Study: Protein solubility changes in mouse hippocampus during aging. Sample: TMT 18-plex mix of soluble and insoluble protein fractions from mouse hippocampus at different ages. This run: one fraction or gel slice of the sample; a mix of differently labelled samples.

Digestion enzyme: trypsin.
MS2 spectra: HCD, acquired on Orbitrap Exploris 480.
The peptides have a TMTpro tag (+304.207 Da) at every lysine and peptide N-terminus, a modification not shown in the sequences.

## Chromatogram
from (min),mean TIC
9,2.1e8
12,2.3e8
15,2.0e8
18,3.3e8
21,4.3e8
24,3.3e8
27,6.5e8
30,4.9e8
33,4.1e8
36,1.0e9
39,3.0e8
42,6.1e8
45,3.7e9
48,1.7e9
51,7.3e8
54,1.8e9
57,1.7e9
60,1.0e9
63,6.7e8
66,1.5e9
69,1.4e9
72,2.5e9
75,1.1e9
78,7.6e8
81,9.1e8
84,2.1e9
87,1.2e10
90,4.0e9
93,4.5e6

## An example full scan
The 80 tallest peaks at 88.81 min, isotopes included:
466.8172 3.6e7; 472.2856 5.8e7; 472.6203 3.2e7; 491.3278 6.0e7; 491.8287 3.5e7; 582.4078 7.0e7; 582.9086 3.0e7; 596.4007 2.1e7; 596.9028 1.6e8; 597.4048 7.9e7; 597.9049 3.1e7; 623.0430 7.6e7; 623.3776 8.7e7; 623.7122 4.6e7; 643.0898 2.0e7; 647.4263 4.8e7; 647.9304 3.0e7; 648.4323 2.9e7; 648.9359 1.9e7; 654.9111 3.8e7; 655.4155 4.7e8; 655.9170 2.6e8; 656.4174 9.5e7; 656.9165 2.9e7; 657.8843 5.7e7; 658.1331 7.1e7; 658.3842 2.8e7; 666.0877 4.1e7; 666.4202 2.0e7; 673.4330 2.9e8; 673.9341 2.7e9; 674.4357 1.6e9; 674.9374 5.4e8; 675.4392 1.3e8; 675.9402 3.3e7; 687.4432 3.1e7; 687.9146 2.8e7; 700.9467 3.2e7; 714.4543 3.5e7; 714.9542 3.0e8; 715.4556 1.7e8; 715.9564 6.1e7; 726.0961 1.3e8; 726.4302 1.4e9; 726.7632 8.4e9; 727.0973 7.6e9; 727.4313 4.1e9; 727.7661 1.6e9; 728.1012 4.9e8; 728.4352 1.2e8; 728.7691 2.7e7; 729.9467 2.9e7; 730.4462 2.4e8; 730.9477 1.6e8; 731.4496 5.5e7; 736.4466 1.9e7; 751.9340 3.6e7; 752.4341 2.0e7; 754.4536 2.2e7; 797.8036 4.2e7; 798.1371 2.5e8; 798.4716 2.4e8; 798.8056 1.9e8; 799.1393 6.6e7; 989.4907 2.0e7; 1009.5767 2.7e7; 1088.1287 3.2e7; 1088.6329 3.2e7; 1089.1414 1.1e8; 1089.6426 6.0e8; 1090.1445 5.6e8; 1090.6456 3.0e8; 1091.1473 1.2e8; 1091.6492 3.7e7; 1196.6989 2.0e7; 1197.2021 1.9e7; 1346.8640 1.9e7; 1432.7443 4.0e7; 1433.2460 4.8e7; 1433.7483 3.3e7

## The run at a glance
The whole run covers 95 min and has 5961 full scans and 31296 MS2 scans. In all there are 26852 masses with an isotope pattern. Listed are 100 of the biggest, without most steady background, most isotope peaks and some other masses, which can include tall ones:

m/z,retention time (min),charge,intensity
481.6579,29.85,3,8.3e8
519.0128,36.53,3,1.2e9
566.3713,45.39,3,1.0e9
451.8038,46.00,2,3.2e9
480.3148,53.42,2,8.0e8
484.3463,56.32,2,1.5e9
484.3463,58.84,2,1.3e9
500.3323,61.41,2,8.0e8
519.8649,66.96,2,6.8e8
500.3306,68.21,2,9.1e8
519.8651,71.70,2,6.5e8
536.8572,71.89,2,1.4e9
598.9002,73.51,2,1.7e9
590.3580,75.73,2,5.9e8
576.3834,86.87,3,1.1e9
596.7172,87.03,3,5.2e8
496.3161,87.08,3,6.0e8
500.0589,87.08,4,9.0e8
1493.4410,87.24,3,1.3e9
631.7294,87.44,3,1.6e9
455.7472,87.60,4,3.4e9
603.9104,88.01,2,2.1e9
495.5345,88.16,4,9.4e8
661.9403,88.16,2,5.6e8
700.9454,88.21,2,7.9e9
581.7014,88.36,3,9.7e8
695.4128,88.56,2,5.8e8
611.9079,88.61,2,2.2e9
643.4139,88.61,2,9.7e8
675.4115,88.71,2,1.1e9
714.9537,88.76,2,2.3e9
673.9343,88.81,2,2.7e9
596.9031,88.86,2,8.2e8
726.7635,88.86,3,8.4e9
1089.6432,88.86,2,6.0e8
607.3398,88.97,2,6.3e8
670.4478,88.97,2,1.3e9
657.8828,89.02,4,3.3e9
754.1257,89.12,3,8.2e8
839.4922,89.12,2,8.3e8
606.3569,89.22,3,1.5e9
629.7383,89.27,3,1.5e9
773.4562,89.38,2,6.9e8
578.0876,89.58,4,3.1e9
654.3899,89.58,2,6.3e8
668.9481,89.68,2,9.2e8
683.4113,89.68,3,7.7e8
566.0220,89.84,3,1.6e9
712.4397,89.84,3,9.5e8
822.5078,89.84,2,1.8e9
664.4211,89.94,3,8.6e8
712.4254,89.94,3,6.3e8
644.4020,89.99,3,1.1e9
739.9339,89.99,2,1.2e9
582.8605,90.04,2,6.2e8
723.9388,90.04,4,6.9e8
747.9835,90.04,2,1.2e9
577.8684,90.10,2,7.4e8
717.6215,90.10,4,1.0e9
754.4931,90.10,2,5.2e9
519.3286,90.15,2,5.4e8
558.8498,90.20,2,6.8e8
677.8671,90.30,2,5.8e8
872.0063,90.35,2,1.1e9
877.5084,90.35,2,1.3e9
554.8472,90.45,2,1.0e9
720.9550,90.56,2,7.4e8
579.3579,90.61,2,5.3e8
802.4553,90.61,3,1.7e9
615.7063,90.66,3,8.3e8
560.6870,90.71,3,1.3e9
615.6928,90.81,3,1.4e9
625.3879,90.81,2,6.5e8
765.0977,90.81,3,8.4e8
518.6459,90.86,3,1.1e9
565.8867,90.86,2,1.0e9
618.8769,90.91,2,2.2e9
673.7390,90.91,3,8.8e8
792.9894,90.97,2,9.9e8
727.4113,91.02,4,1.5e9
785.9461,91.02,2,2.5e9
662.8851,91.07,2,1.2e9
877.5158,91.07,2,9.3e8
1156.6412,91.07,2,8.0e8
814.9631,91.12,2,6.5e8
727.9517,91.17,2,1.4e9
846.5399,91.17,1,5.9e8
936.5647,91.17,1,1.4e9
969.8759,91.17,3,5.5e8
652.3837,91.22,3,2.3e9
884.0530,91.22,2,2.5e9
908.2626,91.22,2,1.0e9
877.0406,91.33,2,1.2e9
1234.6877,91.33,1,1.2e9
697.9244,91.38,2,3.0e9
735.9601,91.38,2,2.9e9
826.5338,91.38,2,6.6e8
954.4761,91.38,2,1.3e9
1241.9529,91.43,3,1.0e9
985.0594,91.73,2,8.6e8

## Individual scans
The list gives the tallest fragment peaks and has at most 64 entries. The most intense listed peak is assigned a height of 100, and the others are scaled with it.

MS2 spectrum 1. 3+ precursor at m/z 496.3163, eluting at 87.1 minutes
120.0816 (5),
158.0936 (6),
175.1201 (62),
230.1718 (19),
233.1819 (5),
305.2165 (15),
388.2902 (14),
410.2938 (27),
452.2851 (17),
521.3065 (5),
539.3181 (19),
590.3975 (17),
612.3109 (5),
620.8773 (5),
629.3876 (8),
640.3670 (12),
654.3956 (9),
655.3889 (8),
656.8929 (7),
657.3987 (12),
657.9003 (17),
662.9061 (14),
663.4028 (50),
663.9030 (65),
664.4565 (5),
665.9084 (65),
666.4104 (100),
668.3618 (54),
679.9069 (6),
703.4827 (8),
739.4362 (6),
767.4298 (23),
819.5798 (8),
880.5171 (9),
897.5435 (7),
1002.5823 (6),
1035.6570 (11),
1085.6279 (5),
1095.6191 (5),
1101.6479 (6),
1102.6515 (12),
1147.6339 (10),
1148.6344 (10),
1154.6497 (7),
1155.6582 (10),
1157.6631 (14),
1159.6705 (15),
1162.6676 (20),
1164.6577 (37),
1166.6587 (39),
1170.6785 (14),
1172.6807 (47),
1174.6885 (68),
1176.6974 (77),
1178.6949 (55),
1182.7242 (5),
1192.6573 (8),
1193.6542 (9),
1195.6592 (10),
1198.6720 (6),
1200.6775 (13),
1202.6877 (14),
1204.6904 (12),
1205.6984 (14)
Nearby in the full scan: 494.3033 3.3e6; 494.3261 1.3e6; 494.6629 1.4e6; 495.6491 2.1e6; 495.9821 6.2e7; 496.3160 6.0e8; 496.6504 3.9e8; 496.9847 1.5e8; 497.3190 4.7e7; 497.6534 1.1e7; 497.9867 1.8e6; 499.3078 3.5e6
Ion assignments: 175.1201 y1 +R | 819.5798 y4 +VLK | 410.2938 y4(2+) | 1035.6570 y6 +SE | 452.2851 b1 +F | 539.3181 b2 +S | 668.3618 b3 +E | 767.4298 b4 +V | 880.5171 b5 +L | 158.0936 y1-17 | 590.3975 y2-17 | 703.4827 y3-17 | 521.3065 b2-18 | 640.3670 a3 | 739.4362 a4 | 120.0816 immonium F | 305.2165 intact tag
Match: FSEVLKR
Confidence in the match: firm, 98%
Other contenders: none found

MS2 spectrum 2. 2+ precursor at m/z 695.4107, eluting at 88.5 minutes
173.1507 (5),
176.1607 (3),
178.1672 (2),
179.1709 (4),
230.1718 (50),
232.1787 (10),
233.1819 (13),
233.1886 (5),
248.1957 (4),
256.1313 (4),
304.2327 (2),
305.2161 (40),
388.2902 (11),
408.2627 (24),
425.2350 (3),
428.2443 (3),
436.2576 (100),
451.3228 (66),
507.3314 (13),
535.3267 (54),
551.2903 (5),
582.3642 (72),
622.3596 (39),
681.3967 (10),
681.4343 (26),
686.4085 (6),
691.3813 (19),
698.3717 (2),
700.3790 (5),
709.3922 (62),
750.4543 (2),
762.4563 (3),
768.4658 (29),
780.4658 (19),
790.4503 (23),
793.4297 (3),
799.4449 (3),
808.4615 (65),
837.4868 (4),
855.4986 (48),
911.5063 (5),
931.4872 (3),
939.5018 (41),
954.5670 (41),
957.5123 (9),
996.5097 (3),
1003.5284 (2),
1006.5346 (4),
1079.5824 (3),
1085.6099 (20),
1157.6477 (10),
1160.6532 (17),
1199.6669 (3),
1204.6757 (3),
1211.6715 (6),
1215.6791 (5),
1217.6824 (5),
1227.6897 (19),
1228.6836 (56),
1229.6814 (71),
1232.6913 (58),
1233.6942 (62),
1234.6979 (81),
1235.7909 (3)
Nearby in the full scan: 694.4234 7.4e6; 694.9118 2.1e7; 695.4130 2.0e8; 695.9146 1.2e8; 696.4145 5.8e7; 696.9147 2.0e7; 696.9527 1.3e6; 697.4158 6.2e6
Ion assignments: 451.3228 y1 +K | 582.3642 y2 +M | 681.4343 y3 +V | 768.4658 y4 +S | 855.4986 y5 +S | 954.5670 y6 +V | 436.2576 b1 +M | 535.3267 b2 +V | 622.3596 b3 +S | 709.3922 b4 +S | 808.4615 b5 +V | 939.5018 b6 +M | 750.4543 y4-18 | 837.4868 y5-18 | 691.3813 b4-18 | 790.4503 b5-18 | 408.2627 a1 | 507.3314 a2 | 681.3967 a4 | 780.4658 a5 | 911.5063 a6 | 686.4085 precursor-18(2+) | 305.2161 intact tag
Match: MVSSVMK
Confidence in the match: firm, 99%
Other contenders: none found

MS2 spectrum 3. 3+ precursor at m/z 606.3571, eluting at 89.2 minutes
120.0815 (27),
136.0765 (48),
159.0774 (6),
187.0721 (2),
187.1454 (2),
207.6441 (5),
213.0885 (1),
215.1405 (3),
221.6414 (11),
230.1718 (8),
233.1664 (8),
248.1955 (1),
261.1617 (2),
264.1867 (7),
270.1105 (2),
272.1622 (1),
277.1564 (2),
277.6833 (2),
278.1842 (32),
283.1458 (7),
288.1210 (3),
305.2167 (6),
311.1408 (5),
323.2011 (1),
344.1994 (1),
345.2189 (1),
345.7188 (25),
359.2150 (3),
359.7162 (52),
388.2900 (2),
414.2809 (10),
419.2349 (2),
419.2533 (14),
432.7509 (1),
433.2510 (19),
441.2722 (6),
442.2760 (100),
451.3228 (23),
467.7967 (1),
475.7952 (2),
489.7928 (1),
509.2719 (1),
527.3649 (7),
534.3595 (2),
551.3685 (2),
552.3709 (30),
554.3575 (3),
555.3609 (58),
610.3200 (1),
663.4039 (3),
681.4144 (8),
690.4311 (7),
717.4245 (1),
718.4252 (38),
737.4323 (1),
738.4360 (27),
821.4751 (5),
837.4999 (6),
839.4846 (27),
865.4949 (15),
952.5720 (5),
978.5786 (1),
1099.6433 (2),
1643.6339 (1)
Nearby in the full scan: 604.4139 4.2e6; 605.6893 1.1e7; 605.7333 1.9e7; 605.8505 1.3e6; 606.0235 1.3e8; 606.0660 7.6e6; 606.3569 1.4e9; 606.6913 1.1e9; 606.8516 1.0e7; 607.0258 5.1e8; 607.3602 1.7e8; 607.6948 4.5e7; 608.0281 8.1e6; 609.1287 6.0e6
Ion assignments: 451.3228 y1 +K | 552.3709 y2 +T | 681.4144 y3 +E | 738.4360 y4 +G | 839.4846 y5 +T | 952.5720 y6 +I | 1099.6433 y7 +F | 442.2760 b1 +H | 221.6414 b1(2+) | 555.3609 b2 +I | 278.1842 b2(2+) | 718.4252 b3 +Y | 359.7162 b3(2+) | 865.4949 b4 +F | 433.2510 b4(2+) | 978.5786 b5 +I | 489.7928 b5(2+) | 534.3595 y2-18 | 663.4039 y3-18 | 821.4751 y5-18 | 414.2809 a1 | 527.3649 a2 | 690.4311 a3 | 837.4999 a4 | 159.0774 internal TG | 187.0721 internal GE | 187.1454 internal IT-28 | 215.1405 internal IT | 233.1664 internal FI-28 | 261.1617 internal FI | 270.1105 internal TGE-18 | 272.1622 internal ITG | 277.1564 internal IY | 283.1458 internal YF-28 | 288.1210 internal TGE | 311.1408 internal YF | 419.2349 internal FITG | 120.0815 immonium F | 136.0765 immonium Y | 305.2167 intact tag
Match: HIYFITGETK
Confidence in the match: firm, 99%
Other contenders: none found

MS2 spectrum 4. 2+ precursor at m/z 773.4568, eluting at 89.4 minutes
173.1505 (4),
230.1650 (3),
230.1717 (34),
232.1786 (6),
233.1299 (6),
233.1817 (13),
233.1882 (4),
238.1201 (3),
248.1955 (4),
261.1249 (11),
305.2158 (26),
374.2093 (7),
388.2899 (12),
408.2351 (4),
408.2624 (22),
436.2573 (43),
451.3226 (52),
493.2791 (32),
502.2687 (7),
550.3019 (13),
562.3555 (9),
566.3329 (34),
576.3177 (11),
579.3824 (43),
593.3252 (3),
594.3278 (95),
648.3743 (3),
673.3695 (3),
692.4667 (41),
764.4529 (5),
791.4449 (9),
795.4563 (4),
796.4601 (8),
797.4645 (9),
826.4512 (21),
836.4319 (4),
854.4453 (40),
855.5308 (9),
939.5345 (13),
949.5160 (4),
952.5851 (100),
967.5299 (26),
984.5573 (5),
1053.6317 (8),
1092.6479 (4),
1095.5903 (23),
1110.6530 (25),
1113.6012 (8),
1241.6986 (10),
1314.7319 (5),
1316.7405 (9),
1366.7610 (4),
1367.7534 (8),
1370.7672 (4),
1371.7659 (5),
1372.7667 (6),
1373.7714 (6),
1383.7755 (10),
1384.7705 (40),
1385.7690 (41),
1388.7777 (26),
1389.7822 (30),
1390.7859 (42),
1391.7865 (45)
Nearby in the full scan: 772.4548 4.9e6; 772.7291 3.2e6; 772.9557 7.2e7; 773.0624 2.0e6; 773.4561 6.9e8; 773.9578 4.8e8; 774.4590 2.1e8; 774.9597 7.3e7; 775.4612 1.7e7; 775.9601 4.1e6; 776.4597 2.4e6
Ion assignments: 451.3226 y1 +K | 579.3824 y2 +Q | 692.4667 y3 +L | 855.5308 y4 +Y | 952.5851 y5 +P | 1053.6317 y6 +T | 1110.6530 y7 +G | 436.2573 b1 +M | 493.2791 b2 +G | 594.3278 b3 +T | 854.4453 b5 +PY | 967.5299 b6 +L | 1095.5903 b7 +Q | 562.3555 y2-17 | 1092.6479 y7-18 | 576.3177 b3-18 | 673.3695 b4-18 | 836.4319 b5-18 | 949.5160 b6-18 | 408.2624 a1 | 566.3329 a3 | 826.4512 a5 | 939.5345 a6 | 764.4529 precursor-18(2+) | 233.1299 internal PY-28 | 261.1249 internal PY | 374.2093 internal PYL | 502.2687 internal PYLQ | 305.2158 intact tag
Match: MGTPYLQK
Confidence in the match: firm, 99%
Other contenders: none found

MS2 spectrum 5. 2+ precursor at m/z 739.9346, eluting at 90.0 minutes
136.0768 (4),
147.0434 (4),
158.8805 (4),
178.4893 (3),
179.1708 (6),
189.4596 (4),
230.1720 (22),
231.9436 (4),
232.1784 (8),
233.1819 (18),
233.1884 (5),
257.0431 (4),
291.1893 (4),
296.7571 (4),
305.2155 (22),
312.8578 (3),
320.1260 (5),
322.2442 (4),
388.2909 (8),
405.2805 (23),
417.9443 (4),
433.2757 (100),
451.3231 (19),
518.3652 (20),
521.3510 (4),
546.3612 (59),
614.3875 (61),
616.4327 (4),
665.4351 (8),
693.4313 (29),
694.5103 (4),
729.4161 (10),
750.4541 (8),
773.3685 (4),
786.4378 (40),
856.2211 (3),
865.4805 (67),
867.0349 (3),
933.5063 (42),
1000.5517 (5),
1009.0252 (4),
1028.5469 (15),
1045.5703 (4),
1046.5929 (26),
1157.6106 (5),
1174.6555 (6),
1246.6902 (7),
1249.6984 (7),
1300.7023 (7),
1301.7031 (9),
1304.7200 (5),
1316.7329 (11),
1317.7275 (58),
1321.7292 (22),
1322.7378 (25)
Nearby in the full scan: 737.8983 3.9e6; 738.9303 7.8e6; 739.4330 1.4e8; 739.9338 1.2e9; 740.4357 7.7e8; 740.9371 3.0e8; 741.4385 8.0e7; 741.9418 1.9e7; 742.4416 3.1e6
Ion assignments: 451.3231 y1 +K | 614.3875 y2 +Y | 729.4161 y3 +D | 786.4378 y4 +G | 933.5063 y5 +F | 1046.5929 y6 +I | 433.2757 b1 +Q | 546.3612 b2 +I | 693.4313 b3 +F | 750.4541 b4 +G | 865.4805 b5 +D | 1028.5469 b6 +Y | 405.2805 a1 | 518.3652 a2 | 665.4351 a3 | 1000.5517 a6 | 320.1260 internal FGD | 136.0768 immonium Y | 305.2155 intact tag
Match: QIFGDYK
Confidence in the match: firm, 99%
Other contenders: none found

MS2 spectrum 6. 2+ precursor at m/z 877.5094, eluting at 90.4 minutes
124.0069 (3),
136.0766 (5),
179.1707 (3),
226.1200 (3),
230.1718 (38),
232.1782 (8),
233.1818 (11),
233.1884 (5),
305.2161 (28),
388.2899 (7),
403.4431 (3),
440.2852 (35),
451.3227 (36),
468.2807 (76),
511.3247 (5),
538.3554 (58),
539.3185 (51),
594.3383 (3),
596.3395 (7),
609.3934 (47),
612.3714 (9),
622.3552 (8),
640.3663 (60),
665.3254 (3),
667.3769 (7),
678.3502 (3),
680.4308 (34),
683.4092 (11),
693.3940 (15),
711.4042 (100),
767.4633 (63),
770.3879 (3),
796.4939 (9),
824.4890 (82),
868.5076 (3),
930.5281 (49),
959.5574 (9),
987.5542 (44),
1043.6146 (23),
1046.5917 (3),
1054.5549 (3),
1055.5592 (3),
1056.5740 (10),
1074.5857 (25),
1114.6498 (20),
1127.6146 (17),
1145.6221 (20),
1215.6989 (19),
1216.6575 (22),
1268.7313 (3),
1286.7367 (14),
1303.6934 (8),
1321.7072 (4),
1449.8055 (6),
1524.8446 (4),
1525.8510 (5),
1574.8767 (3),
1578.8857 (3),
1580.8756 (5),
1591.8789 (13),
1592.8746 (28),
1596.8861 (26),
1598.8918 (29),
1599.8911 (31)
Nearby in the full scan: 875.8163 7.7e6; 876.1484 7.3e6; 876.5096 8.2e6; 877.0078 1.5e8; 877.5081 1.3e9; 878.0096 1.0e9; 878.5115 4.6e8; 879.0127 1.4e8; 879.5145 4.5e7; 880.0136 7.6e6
Ion assignments: 451.3227 y1 +K | 538.3554 y2 +S | 609.3934 y3 +A | 680.4308 y4 +A | 767.4633 y5 +S | 930.5281 y6 +Y | 1043.6146 y7 +L | 1114.6498 y8 +A | 1215.6989 y9 +T | 1286.7367 y10 +A | 468.2807 b1 +Y | 539.3185 b2 +A | 640.3663 b3 +T | 711.4042 b4 +A | 824.4890 b5 +L | 987.5542 b6 +Y | 1074.5857 b7 +S | 1145.6221 b8 +A | 1216.6575 b9 +A | 1303.6934 b10 +S | 1268.7313 y10-18 | 622.3552 b3-18 | 693.3940 b4-18 | 1056.5740 b7-18 | 1127.6146 b8-18 | 440.2852 a1 | 511.3247 a2 | 612.3714 a3 | 683.4092 a4 | 796.4939 a5 | 959.5574 a6 | 1046.5917 a7 | 868.5076 precursor-18(2+) | 136.0766 immonium Y | 305.2161 intact tag
Match: YATALYSAASK
Confidence in the match: firm, 99%
Other contenders: none found

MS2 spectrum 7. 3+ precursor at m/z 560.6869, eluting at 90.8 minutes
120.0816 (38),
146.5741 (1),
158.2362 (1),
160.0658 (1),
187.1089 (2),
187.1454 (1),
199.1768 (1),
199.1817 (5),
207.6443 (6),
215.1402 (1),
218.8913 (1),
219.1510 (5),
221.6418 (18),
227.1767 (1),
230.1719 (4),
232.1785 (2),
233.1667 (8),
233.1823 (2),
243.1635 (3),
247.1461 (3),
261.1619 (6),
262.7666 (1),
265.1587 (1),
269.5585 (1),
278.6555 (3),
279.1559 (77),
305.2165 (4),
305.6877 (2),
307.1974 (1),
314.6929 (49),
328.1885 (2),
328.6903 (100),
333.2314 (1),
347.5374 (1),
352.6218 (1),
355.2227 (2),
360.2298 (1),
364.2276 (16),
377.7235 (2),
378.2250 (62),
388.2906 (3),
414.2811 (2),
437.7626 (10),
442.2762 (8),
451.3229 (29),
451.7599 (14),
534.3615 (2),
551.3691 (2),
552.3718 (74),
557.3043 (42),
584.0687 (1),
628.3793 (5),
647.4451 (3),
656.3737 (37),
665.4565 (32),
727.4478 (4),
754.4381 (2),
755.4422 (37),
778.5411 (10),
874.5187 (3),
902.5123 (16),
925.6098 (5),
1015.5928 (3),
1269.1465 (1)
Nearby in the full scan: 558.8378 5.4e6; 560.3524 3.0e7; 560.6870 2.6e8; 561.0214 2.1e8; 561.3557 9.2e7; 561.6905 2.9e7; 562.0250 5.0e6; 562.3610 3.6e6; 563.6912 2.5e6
Ion assignments: 451.3229 y1 +K | 552.3718 y2 +T | 665.4565 y3 +I | 333.2314 y3(2+) | 778.5411 y4 +L | 925.6098 y5 +F | 442.2762 b1 +H | 221.6418 b1(2+) | 557.3043 b2 +D | 279.1559 b2(2+) | 656.3737 b3 +V | 328.6903 b3(2+) | 755.4422 b4 +V | 378.2250 b4(2+) | 902.5123 b5 +F | 451.7599 b5(2+) | 1015.5928 b6 +L | 534.3615 y2-18 | 647.4451 y3-18 | 414.2811 a1 | 628.3793 a3 | 727.4478 a4 | 874.5187 a5 | 187.1454 internal IT-28 | 199.1817 internal LI-28 | 215.1402 internal IT | 219.1510 internal VF-28 | 227.1767 internal LI | 233.1667 internal FL-28 | 247.1461 internal VF | 261.1619 internal FL | 360.2298 internal VFL | 120.0816 immonium F | 305.2165 intact tag
Match: HDVVFLITK
Confidence in the match: firm, 99%
Other contenders: none found

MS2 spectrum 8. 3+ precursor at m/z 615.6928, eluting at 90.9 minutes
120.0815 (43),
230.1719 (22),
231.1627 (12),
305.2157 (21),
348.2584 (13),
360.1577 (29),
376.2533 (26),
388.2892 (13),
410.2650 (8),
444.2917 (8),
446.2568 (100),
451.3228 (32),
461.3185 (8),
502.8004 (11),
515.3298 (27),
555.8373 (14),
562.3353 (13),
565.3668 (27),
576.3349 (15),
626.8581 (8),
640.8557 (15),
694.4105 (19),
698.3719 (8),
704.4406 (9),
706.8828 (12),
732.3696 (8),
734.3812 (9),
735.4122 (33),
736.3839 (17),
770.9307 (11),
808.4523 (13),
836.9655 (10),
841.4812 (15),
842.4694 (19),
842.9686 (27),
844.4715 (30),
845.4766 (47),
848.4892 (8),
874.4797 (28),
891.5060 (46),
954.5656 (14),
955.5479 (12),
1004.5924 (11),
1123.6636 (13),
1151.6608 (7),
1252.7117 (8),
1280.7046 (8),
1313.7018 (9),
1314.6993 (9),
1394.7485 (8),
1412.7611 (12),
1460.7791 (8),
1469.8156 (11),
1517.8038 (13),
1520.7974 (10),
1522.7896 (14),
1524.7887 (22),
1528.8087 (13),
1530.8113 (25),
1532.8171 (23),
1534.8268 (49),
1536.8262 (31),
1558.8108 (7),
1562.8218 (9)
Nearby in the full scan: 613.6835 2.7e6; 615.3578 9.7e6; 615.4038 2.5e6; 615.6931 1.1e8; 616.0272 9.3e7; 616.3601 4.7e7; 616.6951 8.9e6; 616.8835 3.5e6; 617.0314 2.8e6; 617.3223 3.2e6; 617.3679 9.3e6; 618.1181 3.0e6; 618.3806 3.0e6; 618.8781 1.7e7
Ion assignments: 451.3228 y1 +K | 565.3668 y2 +N | 694.4105 y3 +E | 841.4812 y4 +F | 954.5656 y5 +L | 461.3185 b1 +R | 231.1627 b1(2+) | 891.5060 b5 | 446.2568 b5(2+) | 1004.5924 b6 +L | 502.8004 b6(2+) | 1151.6608 b7 +F | 576.3349 b7(2+) | 1280.7046 b8 +E | 640.8557 b8(2+) | 1394.7485 b9 +N | 515.3298 b2-17 | 874.4797 b5-17 | 1123.6636 a7 | 1252.7117 a8 | 360.1577 internal PFD | 120.0815 immonium F | 305.2157 intact tag
Match: RAPFDLFENK
Confidence in the match: firm, 99%
Other contenders: none found

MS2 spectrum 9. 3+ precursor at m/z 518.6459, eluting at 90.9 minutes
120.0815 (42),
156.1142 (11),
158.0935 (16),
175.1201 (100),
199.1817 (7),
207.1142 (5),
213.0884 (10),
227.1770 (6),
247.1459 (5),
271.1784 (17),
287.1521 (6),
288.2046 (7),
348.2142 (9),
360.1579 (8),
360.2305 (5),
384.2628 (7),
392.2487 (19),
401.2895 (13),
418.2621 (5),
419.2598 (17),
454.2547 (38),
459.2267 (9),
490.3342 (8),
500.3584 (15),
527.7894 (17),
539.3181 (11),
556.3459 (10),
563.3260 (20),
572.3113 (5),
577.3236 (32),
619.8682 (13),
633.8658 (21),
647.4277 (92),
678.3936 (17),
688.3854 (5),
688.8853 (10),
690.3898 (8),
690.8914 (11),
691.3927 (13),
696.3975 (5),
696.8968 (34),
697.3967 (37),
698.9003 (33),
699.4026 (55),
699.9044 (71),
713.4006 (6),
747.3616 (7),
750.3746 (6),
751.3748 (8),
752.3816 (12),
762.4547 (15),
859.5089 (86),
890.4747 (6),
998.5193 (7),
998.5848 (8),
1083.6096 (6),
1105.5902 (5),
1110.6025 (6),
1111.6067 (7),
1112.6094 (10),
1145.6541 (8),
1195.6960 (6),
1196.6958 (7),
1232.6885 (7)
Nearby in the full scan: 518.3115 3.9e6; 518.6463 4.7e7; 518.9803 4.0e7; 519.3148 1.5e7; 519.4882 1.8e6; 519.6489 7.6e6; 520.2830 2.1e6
Ion assignments: 175.1201 y1 +R | 288.2046 y2 +I | 401.2895 y3 +L | 500.3584 y4 +V | 647.4277 y5 +F | 762.4547 y6 +D | 859.5089 y7 +P | 392.2487 b1 +S | 539.3181 b2 +F | 348.2142 b3(2+) +R | 454.2547 b5(2+) +PD | 527.7894 b6(2+) +F | 577.3236 b7(2+) +V | 633.8658 b8(2+) +L | 158.0935 y1-17 | 271.1784 y2-17 | 384.2628 y3-17 | 998.5848 y8-17 | 1145.6541 y9-17 | 678.3936 b3-17 | 890.4747 b5-17 | 199.1817 internal LI-28 | 213.0884 internal PD | 227.1770 internal LI | 247.1459 internal FV | 360.1579 internal PDF | 360.2305 internal FVL | 459.2267 internal PDFV | 572.3113 internal PDFVL | 120.0815 immonium F
Match: SFRPDFVLIR
Confidence in the match: firm, 99%
Other contenders: none found

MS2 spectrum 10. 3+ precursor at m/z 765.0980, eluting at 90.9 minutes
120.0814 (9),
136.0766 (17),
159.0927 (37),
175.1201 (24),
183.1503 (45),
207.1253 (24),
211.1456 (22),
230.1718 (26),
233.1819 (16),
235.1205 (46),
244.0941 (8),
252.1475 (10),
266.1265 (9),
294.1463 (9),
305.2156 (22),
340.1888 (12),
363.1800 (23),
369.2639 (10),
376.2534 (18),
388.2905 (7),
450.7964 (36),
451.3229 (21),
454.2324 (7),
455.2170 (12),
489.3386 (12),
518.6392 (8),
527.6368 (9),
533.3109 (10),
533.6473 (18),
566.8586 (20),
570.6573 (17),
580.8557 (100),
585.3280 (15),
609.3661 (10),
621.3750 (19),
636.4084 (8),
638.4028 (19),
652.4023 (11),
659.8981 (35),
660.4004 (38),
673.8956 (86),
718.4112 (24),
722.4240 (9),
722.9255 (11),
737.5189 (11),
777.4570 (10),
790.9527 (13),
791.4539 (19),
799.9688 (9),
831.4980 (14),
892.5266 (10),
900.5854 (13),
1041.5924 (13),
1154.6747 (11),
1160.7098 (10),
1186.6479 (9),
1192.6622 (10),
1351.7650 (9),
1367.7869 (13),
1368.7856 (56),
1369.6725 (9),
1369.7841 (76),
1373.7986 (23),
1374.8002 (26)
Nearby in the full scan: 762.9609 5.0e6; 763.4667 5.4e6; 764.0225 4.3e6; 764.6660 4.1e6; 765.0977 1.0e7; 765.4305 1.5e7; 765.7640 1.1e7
Ion assignments: 585.3280 y5 | 737.5189 b1 +K | 369.2639 b1(2+) | 900.5854 b2 +Y | 450.7964 b2(2+) | 1160.7098 b4 +PY | 580.8557 b4(2+) | 673.8956 b5(2+) +W | 722.4240 b6(2+) +P | 790.9527 b7(2+) +H | 340.1888 internal PIE | 363.1800 internal PHQ | 454.2324 internal PIEN | 136.0766 immonium Y | 159.0927 immonium W | 305.2156 intact tag | 722.9255 b6(2+) 13C | 791.4539 b7(2+) 13C
Match: KYPYWPHQPIENL
Confidence in the match: firm, 98%
Other contenders: none found

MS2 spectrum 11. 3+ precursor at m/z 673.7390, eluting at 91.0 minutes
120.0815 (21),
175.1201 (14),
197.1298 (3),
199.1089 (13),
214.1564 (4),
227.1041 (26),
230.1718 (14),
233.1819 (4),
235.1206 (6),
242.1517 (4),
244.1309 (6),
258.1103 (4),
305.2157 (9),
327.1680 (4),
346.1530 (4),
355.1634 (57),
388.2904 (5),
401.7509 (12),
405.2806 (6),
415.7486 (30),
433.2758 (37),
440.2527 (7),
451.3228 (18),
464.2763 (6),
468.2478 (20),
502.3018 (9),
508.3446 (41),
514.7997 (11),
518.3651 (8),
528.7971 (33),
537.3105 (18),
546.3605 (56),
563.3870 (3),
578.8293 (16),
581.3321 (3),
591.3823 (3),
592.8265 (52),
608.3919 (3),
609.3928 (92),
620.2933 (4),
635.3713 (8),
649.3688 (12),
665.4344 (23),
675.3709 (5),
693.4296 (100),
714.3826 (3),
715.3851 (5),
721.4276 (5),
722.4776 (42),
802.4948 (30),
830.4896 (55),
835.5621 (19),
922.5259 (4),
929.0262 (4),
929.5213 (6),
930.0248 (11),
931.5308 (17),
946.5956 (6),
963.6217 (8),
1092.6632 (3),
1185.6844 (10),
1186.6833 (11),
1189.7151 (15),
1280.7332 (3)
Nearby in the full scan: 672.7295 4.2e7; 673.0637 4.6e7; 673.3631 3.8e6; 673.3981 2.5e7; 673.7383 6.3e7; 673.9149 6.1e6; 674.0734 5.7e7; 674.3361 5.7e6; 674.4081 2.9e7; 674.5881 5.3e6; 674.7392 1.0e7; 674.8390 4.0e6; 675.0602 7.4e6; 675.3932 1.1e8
Ion assignments: 451.3228 y1 +K | 508.3446 y2 +G | 609.3928 y3 +T | 722.4776 y4 +I | 835.5621 y5 +L | 963.6217 y6 +Q | 1092.6632 y7 +E | 1189.7151 y8 +P | 433.2758 b1 +Q | 546.3605 b2 +L | 693.4296 b3 +F | 830.4896 b4 +H | 415.7486 b4(2+) | 464.2763 b5(2+) +P | 528.7971 b6(2+) +E | 592.8265 b7(2+) +Q | 649.3688 b8(2+) +L | 591.3823 y3-18 | 946.5956 y6-17 | 405.2806 a1 | 518.3651 a2 | 665.4344 a3 | 802.4948 a4 | 199.1089 internal PE-28 | 214.1564 internal QL-28 | 227.1041 internal PE | 235.1206 internal HP | 242.1517 internal QL | 258.1103 internal EQ | 355.1634 internal PEQ | 468.2478 internal PEQL | 581.3321 internal PEQLI | 120.0815 immonium F | 305.2157 intact tag
Match: QLFHPEQLITGK
Confidence in the match: firm, 99%
Other contenders: none found

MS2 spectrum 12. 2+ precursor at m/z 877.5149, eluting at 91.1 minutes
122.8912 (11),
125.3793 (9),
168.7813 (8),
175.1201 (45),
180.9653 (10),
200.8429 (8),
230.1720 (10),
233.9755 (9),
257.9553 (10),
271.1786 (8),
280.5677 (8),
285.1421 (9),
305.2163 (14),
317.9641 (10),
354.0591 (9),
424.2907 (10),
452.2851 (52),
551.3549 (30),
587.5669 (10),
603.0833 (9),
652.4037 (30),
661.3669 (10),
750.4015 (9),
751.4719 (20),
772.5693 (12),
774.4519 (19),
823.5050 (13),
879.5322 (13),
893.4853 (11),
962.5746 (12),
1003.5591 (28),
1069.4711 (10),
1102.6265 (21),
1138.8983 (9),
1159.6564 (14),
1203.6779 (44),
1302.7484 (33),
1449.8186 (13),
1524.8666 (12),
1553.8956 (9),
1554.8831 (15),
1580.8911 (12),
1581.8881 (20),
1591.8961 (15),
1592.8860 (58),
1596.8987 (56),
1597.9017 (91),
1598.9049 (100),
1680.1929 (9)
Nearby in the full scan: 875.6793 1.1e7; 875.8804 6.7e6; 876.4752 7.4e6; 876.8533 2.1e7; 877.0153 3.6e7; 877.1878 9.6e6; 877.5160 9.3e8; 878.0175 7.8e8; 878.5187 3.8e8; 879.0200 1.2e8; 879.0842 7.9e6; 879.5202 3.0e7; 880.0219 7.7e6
Ion assignments: 175.1201 y1 +R | 661.3669 y7 | 774.4519 y8 +I | 1003.5591 y10 +QT | 1102.6265 y11 +V | 1203.6779 y12 +T | 1302.7484 y13 +V | 452.2851 b1 +F | 551.3549 b2 +V | 652.4037 b3 +T | 751.4719 b4 +V | 879.5322 b5 +Q | 271.1786 y2-17 | 962.5746 b6-18 | 424.2907 a1 | 305.2163 intact tag
Match: FVTVQTISGTGALR
Confidence in the match: firm, 99%
Other contenders: none found

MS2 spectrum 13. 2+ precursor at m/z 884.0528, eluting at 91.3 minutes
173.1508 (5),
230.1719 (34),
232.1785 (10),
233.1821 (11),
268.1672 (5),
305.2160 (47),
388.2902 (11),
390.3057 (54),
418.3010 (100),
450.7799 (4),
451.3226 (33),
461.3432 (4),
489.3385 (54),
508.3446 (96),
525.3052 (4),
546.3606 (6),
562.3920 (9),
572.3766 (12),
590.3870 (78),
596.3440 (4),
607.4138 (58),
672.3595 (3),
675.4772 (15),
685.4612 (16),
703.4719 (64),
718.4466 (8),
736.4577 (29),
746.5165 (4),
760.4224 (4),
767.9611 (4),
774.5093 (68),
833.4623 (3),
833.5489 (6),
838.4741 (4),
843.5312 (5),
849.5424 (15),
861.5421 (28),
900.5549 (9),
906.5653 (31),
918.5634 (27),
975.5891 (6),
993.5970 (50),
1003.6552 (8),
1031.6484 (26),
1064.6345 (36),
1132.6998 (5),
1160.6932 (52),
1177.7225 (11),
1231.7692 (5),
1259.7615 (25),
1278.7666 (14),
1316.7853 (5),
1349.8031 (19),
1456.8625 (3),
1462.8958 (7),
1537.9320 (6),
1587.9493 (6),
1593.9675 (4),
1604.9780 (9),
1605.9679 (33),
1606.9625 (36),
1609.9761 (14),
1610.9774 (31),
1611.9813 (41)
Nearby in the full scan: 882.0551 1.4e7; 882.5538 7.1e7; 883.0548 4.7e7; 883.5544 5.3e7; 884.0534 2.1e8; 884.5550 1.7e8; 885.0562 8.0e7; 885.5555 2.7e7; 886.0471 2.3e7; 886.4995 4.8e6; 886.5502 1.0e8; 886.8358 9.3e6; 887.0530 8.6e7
Ion assignments: 451.3226 y1 +K | 508.3446 y2 +G | 607.4138 y3 +V | 736.4577 y4 +E | 849.5424 y5 +L | 906.5653 y6 +G | 993.5970 y7 +S | 1064.6345 y8 +A | 1177.7225 y9 +L | 1278.7666 y10 +T | 1349.8031 y11 +A | 418.3010 b1 +I | 489.3385 b2 +A | 590.3870 b3 +T | 703.4719 b4 +L | 774.5093 b5 +A | 861.5421 b6 +S | 918.5634 b7 +G | 1031.6484 b8 +L | 1160.6932 b9 +E | 1259.7615 b10 +V | 1316.7853 b11 +G | 718.4466 y4-18 | 975.5891 y7-18 | 572.3766 b3-18 | 685.4612 b4-18 | 843.5312 b6-18 | 900.5549 b7-18 | 390.3057 a1 | 461.3432 a2 | 562.3920 a3 | 675.4772 a4 | 746.5165 a5 | 833.5489 a6 | 1003.6552 a8 | 1132.6998 a9 | 1231.7692 a10 | 305.2160 intact tag
Match: IATLASGLEVGK
Confidence in the match: firm, 99%
Other contenders: none found

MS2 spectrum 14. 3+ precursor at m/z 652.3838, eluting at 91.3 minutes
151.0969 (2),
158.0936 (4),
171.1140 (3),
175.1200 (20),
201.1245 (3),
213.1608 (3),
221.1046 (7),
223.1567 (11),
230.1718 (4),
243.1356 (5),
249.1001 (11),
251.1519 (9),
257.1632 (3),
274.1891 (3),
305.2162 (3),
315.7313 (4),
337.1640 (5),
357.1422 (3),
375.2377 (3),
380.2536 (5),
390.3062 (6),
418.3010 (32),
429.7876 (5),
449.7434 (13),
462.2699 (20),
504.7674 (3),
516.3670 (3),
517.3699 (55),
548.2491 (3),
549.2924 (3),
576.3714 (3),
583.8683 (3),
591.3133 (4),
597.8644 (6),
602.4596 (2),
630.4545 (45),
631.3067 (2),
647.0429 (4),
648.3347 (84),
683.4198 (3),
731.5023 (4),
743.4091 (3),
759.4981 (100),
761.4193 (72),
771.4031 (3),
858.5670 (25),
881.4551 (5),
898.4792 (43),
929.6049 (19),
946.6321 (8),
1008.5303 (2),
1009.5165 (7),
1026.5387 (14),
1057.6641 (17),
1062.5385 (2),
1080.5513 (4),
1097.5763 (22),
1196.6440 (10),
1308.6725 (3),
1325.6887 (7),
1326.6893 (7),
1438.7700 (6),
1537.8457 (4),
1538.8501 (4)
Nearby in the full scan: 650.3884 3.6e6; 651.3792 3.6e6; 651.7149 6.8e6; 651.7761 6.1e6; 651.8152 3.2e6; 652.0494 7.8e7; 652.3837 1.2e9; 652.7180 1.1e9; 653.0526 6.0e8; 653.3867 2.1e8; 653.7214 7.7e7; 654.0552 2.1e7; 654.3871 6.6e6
Ion assignments: 175.1200 y1 +R | 274.1891 y2 +V | 375.2377 y3 +T | 462.2699 y4 +S | 591.3133 y5 +E | 648.3347 y6 +G | 761.4193 y7 +L | 898.4792 y8 +H | 449.7434 y8(2+) | 1026.5387 y9 +Q | 1097.5763 y10 +A | 549.2924 y10(2+) | 1196.6440 y11 +V | 1325.6887 y12 +E | 1438.7700 y13 +L | 1537.8457 y14 +V | 418.3010 b1 +L | 517.3699 b2 +V | 630.4545 b3 +L | 759.4981 b4 +E | 858.5670 b5 +V | 929.6049 b6 +A | 1057.6641 b7 +Q | 597.8644 b8(2+) +H | 158.0936 y1-17 | 257.1632 y2-17 | 631.3067 y6-17 | 743.4091 y7-18 | 881.4551 y8-17 | 1008.5303 y9-18 | 1009.5165 y9-17 | 504.7674 y9-18(2+) | 1080.5513 y10-17 | 1308.6725 y12-17 | 390.3062 a1 | 602.4596 a3 | 731.5023 a4 | 171.1140 internal VA | 201.1245 internal TV | 213.1608 internal VL | 223.1567 internal HL-28 | 243.1356 internal LE | 251.1519 internal HL | 337.1640 internal AQH | 305.2162 intact tag | 1326.6893 y12 13C | 1538.8501 y14 13C
Match: LVLEVAQHLGESTVR
Confidence in the match: firm, 99%
Other contenders: none found

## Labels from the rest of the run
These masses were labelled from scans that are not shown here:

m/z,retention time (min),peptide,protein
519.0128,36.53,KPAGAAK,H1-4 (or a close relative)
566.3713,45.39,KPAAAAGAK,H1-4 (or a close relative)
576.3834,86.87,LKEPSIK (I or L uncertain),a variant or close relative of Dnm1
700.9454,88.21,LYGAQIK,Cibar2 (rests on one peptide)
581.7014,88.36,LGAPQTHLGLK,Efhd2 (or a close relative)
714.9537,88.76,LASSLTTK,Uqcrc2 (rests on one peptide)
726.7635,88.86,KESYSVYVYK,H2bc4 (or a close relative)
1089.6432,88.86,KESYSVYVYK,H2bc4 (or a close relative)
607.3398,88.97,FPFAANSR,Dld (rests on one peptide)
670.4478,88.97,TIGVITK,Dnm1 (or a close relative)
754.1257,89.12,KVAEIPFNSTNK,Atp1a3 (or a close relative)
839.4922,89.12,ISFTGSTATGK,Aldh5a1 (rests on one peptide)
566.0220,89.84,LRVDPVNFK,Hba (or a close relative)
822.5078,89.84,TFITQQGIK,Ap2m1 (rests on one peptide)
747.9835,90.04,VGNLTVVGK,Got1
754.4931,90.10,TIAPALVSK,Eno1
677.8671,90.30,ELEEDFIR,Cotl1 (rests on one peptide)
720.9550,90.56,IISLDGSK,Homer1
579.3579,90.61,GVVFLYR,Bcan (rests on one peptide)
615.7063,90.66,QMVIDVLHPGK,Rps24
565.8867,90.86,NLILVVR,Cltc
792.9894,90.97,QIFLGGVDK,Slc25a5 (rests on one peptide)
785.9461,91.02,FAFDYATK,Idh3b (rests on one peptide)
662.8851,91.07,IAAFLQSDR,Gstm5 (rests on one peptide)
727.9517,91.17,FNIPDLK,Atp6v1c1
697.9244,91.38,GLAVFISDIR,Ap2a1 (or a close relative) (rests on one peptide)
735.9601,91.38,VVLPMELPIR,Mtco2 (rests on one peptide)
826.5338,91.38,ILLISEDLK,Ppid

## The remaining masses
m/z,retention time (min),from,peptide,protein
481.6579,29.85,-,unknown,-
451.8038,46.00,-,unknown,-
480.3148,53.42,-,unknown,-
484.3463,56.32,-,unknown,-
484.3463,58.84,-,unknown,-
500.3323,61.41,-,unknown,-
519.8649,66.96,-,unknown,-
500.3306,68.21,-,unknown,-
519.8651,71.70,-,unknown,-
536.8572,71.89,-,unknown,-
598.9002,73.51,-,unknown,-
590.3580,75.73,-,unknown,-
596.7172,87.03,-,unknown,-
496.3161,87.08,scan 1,FSEVLKR,Ckb
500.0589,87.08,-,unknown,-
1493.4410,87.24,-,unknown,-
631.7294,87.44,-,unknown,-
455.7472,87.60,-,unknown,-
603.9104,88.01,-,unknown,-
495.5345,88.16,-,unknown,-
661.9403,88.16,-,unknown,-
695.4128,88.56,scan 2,MVSSVMK,Hpca (or a close relative)
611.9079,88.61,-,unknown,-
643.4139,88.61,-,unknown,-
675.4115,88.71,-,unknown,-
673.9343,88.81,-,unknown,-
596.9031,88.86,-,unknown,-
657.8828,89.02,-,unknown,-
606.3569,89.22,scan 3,HIYFITGETK,Hsp90aa1
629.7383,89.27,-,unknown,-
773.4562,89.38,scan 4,MGTPYLQK,Dnm1
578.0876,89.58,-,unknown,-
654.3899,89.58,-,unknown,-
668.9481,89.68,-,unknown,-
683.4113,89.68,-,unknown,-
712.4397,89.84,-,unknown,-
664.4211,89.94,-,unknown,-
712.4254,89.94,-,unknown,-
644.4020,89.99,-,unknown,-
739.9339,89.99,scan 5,QIFGDYK,Plp1
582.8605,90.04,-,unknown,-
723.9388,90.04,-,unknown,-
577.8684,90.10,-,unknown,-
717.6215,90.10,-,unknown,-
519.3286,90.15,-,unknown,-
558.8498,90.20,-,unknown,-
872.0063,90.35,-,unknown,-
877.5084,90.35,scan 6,YATALYSAASK,Atp5po
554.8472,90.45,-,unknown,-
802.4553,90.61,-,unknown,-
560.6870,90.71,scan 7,HDVVFLITK,Cltc
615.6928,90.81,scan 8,RAPFDLFENK,Hsp90ab1
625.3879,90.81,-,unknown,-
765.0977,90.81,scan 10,KYPYWPHQPIENL,Atp5pd
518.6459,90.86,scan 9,SFRPDFVLIR,Syn2
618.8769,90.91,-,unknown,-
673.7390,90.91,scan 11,QLFHPEQLITGK,Tuba4a (or a close relative)
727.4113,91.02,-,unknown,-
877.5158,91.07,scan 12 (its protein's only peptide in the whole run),FVTVQTISGTGALR,Got2 (rests on one peptide)
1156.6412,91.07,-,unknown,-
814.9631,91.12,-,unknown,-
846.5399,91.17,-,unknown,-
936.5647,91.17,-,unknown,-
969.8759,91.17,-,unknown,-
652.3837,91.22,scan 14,LVLEVAQHLGESTVR,Atp5f1b
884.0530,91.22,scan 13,IATLASGLEVGK,Atp1a3
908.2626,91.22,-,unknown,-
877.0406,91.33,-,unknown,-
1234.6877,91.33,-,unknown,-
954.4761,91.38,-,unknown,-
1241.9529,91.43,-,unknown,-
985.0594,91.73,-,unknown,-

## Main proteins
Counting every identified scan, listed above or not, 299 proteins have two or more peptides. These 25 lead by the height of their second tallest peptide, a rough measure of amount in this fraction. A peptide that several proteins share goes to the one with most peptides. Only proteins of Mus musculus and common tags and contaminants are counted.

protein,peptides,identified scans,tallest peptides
"Dynamin-1 (Dnm1, P39053)",5,9,1.3e9 1.1e9 6.9e8
"Histone H1.4 (H1-4, P43274)",5,20,1.2e9 1.0e9 2.3e8
"Clathrin heavy chain 1 (Cltc, Q68FD5)",4,7,1.3e9 1.0e9 1.2e8
"Sodium/potassium-transporting ATPase subunit alpha-3 (Atp1a3, Q6PIC6)",3,6,2.5e9 8.2e8 1.5e7
"Solute carrier family 25 member 3 (Slc25a3, Q8VEM8)",2,5,2.0e9 5.7e8
"Heat shock protein HSP 90-beta (Hsp90ab1, P11499)",4,5,1.4e9 5.1e8 2.1e7
"Actin, cytoplasmic 2 (Actg1, P63260) (or a close relative)",6,27,5.6e8 4.7e8 1.5e8
"Hemoglobin subunit alpha (Hba, P01942)",2,2,1.6e9 4.0e8
"Spectrin beta chain, non-erythrocytic 1 (Sptbn1, Q62261)",8,31,4.5e8 3.2e8 9.5e7
"Cullin-associated NEDD8-dissociated protein 1 (Cand1, Q6ZQ38)",3,3,3.6e8 3.0e8 4.4e5
"Histone H2B type 1-C/E/G (H2bc4, Q6ZWY9) (or a close relative)",3,3,6.0e8 2.6e8 2.1e5
"SRC kinase signaling inhibitor 1 (Srcin1, Q9QWI6)",9,19,2.5e8 2.5e8 5.9e7
"Cytoplasmic FMR1-interacting protein 2 (Cyfip2, Q5SQX6)",3,4,3.9e8 2.1e8 6.2e7
"Spectrin alpha chain, non-erythrocytic 1 (Sptan1, P16546)",4,10,1.1e9 1.8e8 3.8e6
"NADH dehydrogenase [ubiquinone] iron-sulfur protein 4, mitochondrial (Ndufs4, Q9CXZ1)",2,3,2.6e8 1.6e8
"AP-2 complex subunit beta (Ap2b1, Q9DBG3)",4,4,5.1e8 1.1e8 3.2e6
"Small ribosomal subunit protein RACK1 (Rack1, P68040)",2,2,2.5e8 1.1e8
"Glutathione S-transferase A4 (Gsta4, P24472)",2,2,1.6e8 9.3e7
"NADH-ubiquinone oxidoreductase 75 kDa subunit, mitochondrial (Ndufs1, Q91VD9)",4,5,2.0e8 9.0e7 8.4e7
"Large ribosomal subunit protein eL28 (Rpl28, P41105)",3,8,2.6e8 8.3e7 1.5e6
"L-lactate dehydrogenase B chain (Ldhb, P16125)",3,31,5.0e8 7.8e7 7.4e5
"Cytoplasmic dynein 1 heavy chain 1 (Dync1h1, Q9JHU4)",6,19,1.5e8 7.7e7 3.2e7
"Spectrin beta chain (Sptbn2, Q68FG2)",5,13,7.8e7 7.2e7 1.8e7
"Polyadenylate-binding protein 1 (Pabpc1, P29341) (or a close relative)",2,3,1.8e8 6.3e7
"Dihydropyrimidinase-related protein 2 (Dpysl2, O08553)",2,2,1.3e8 5.6e7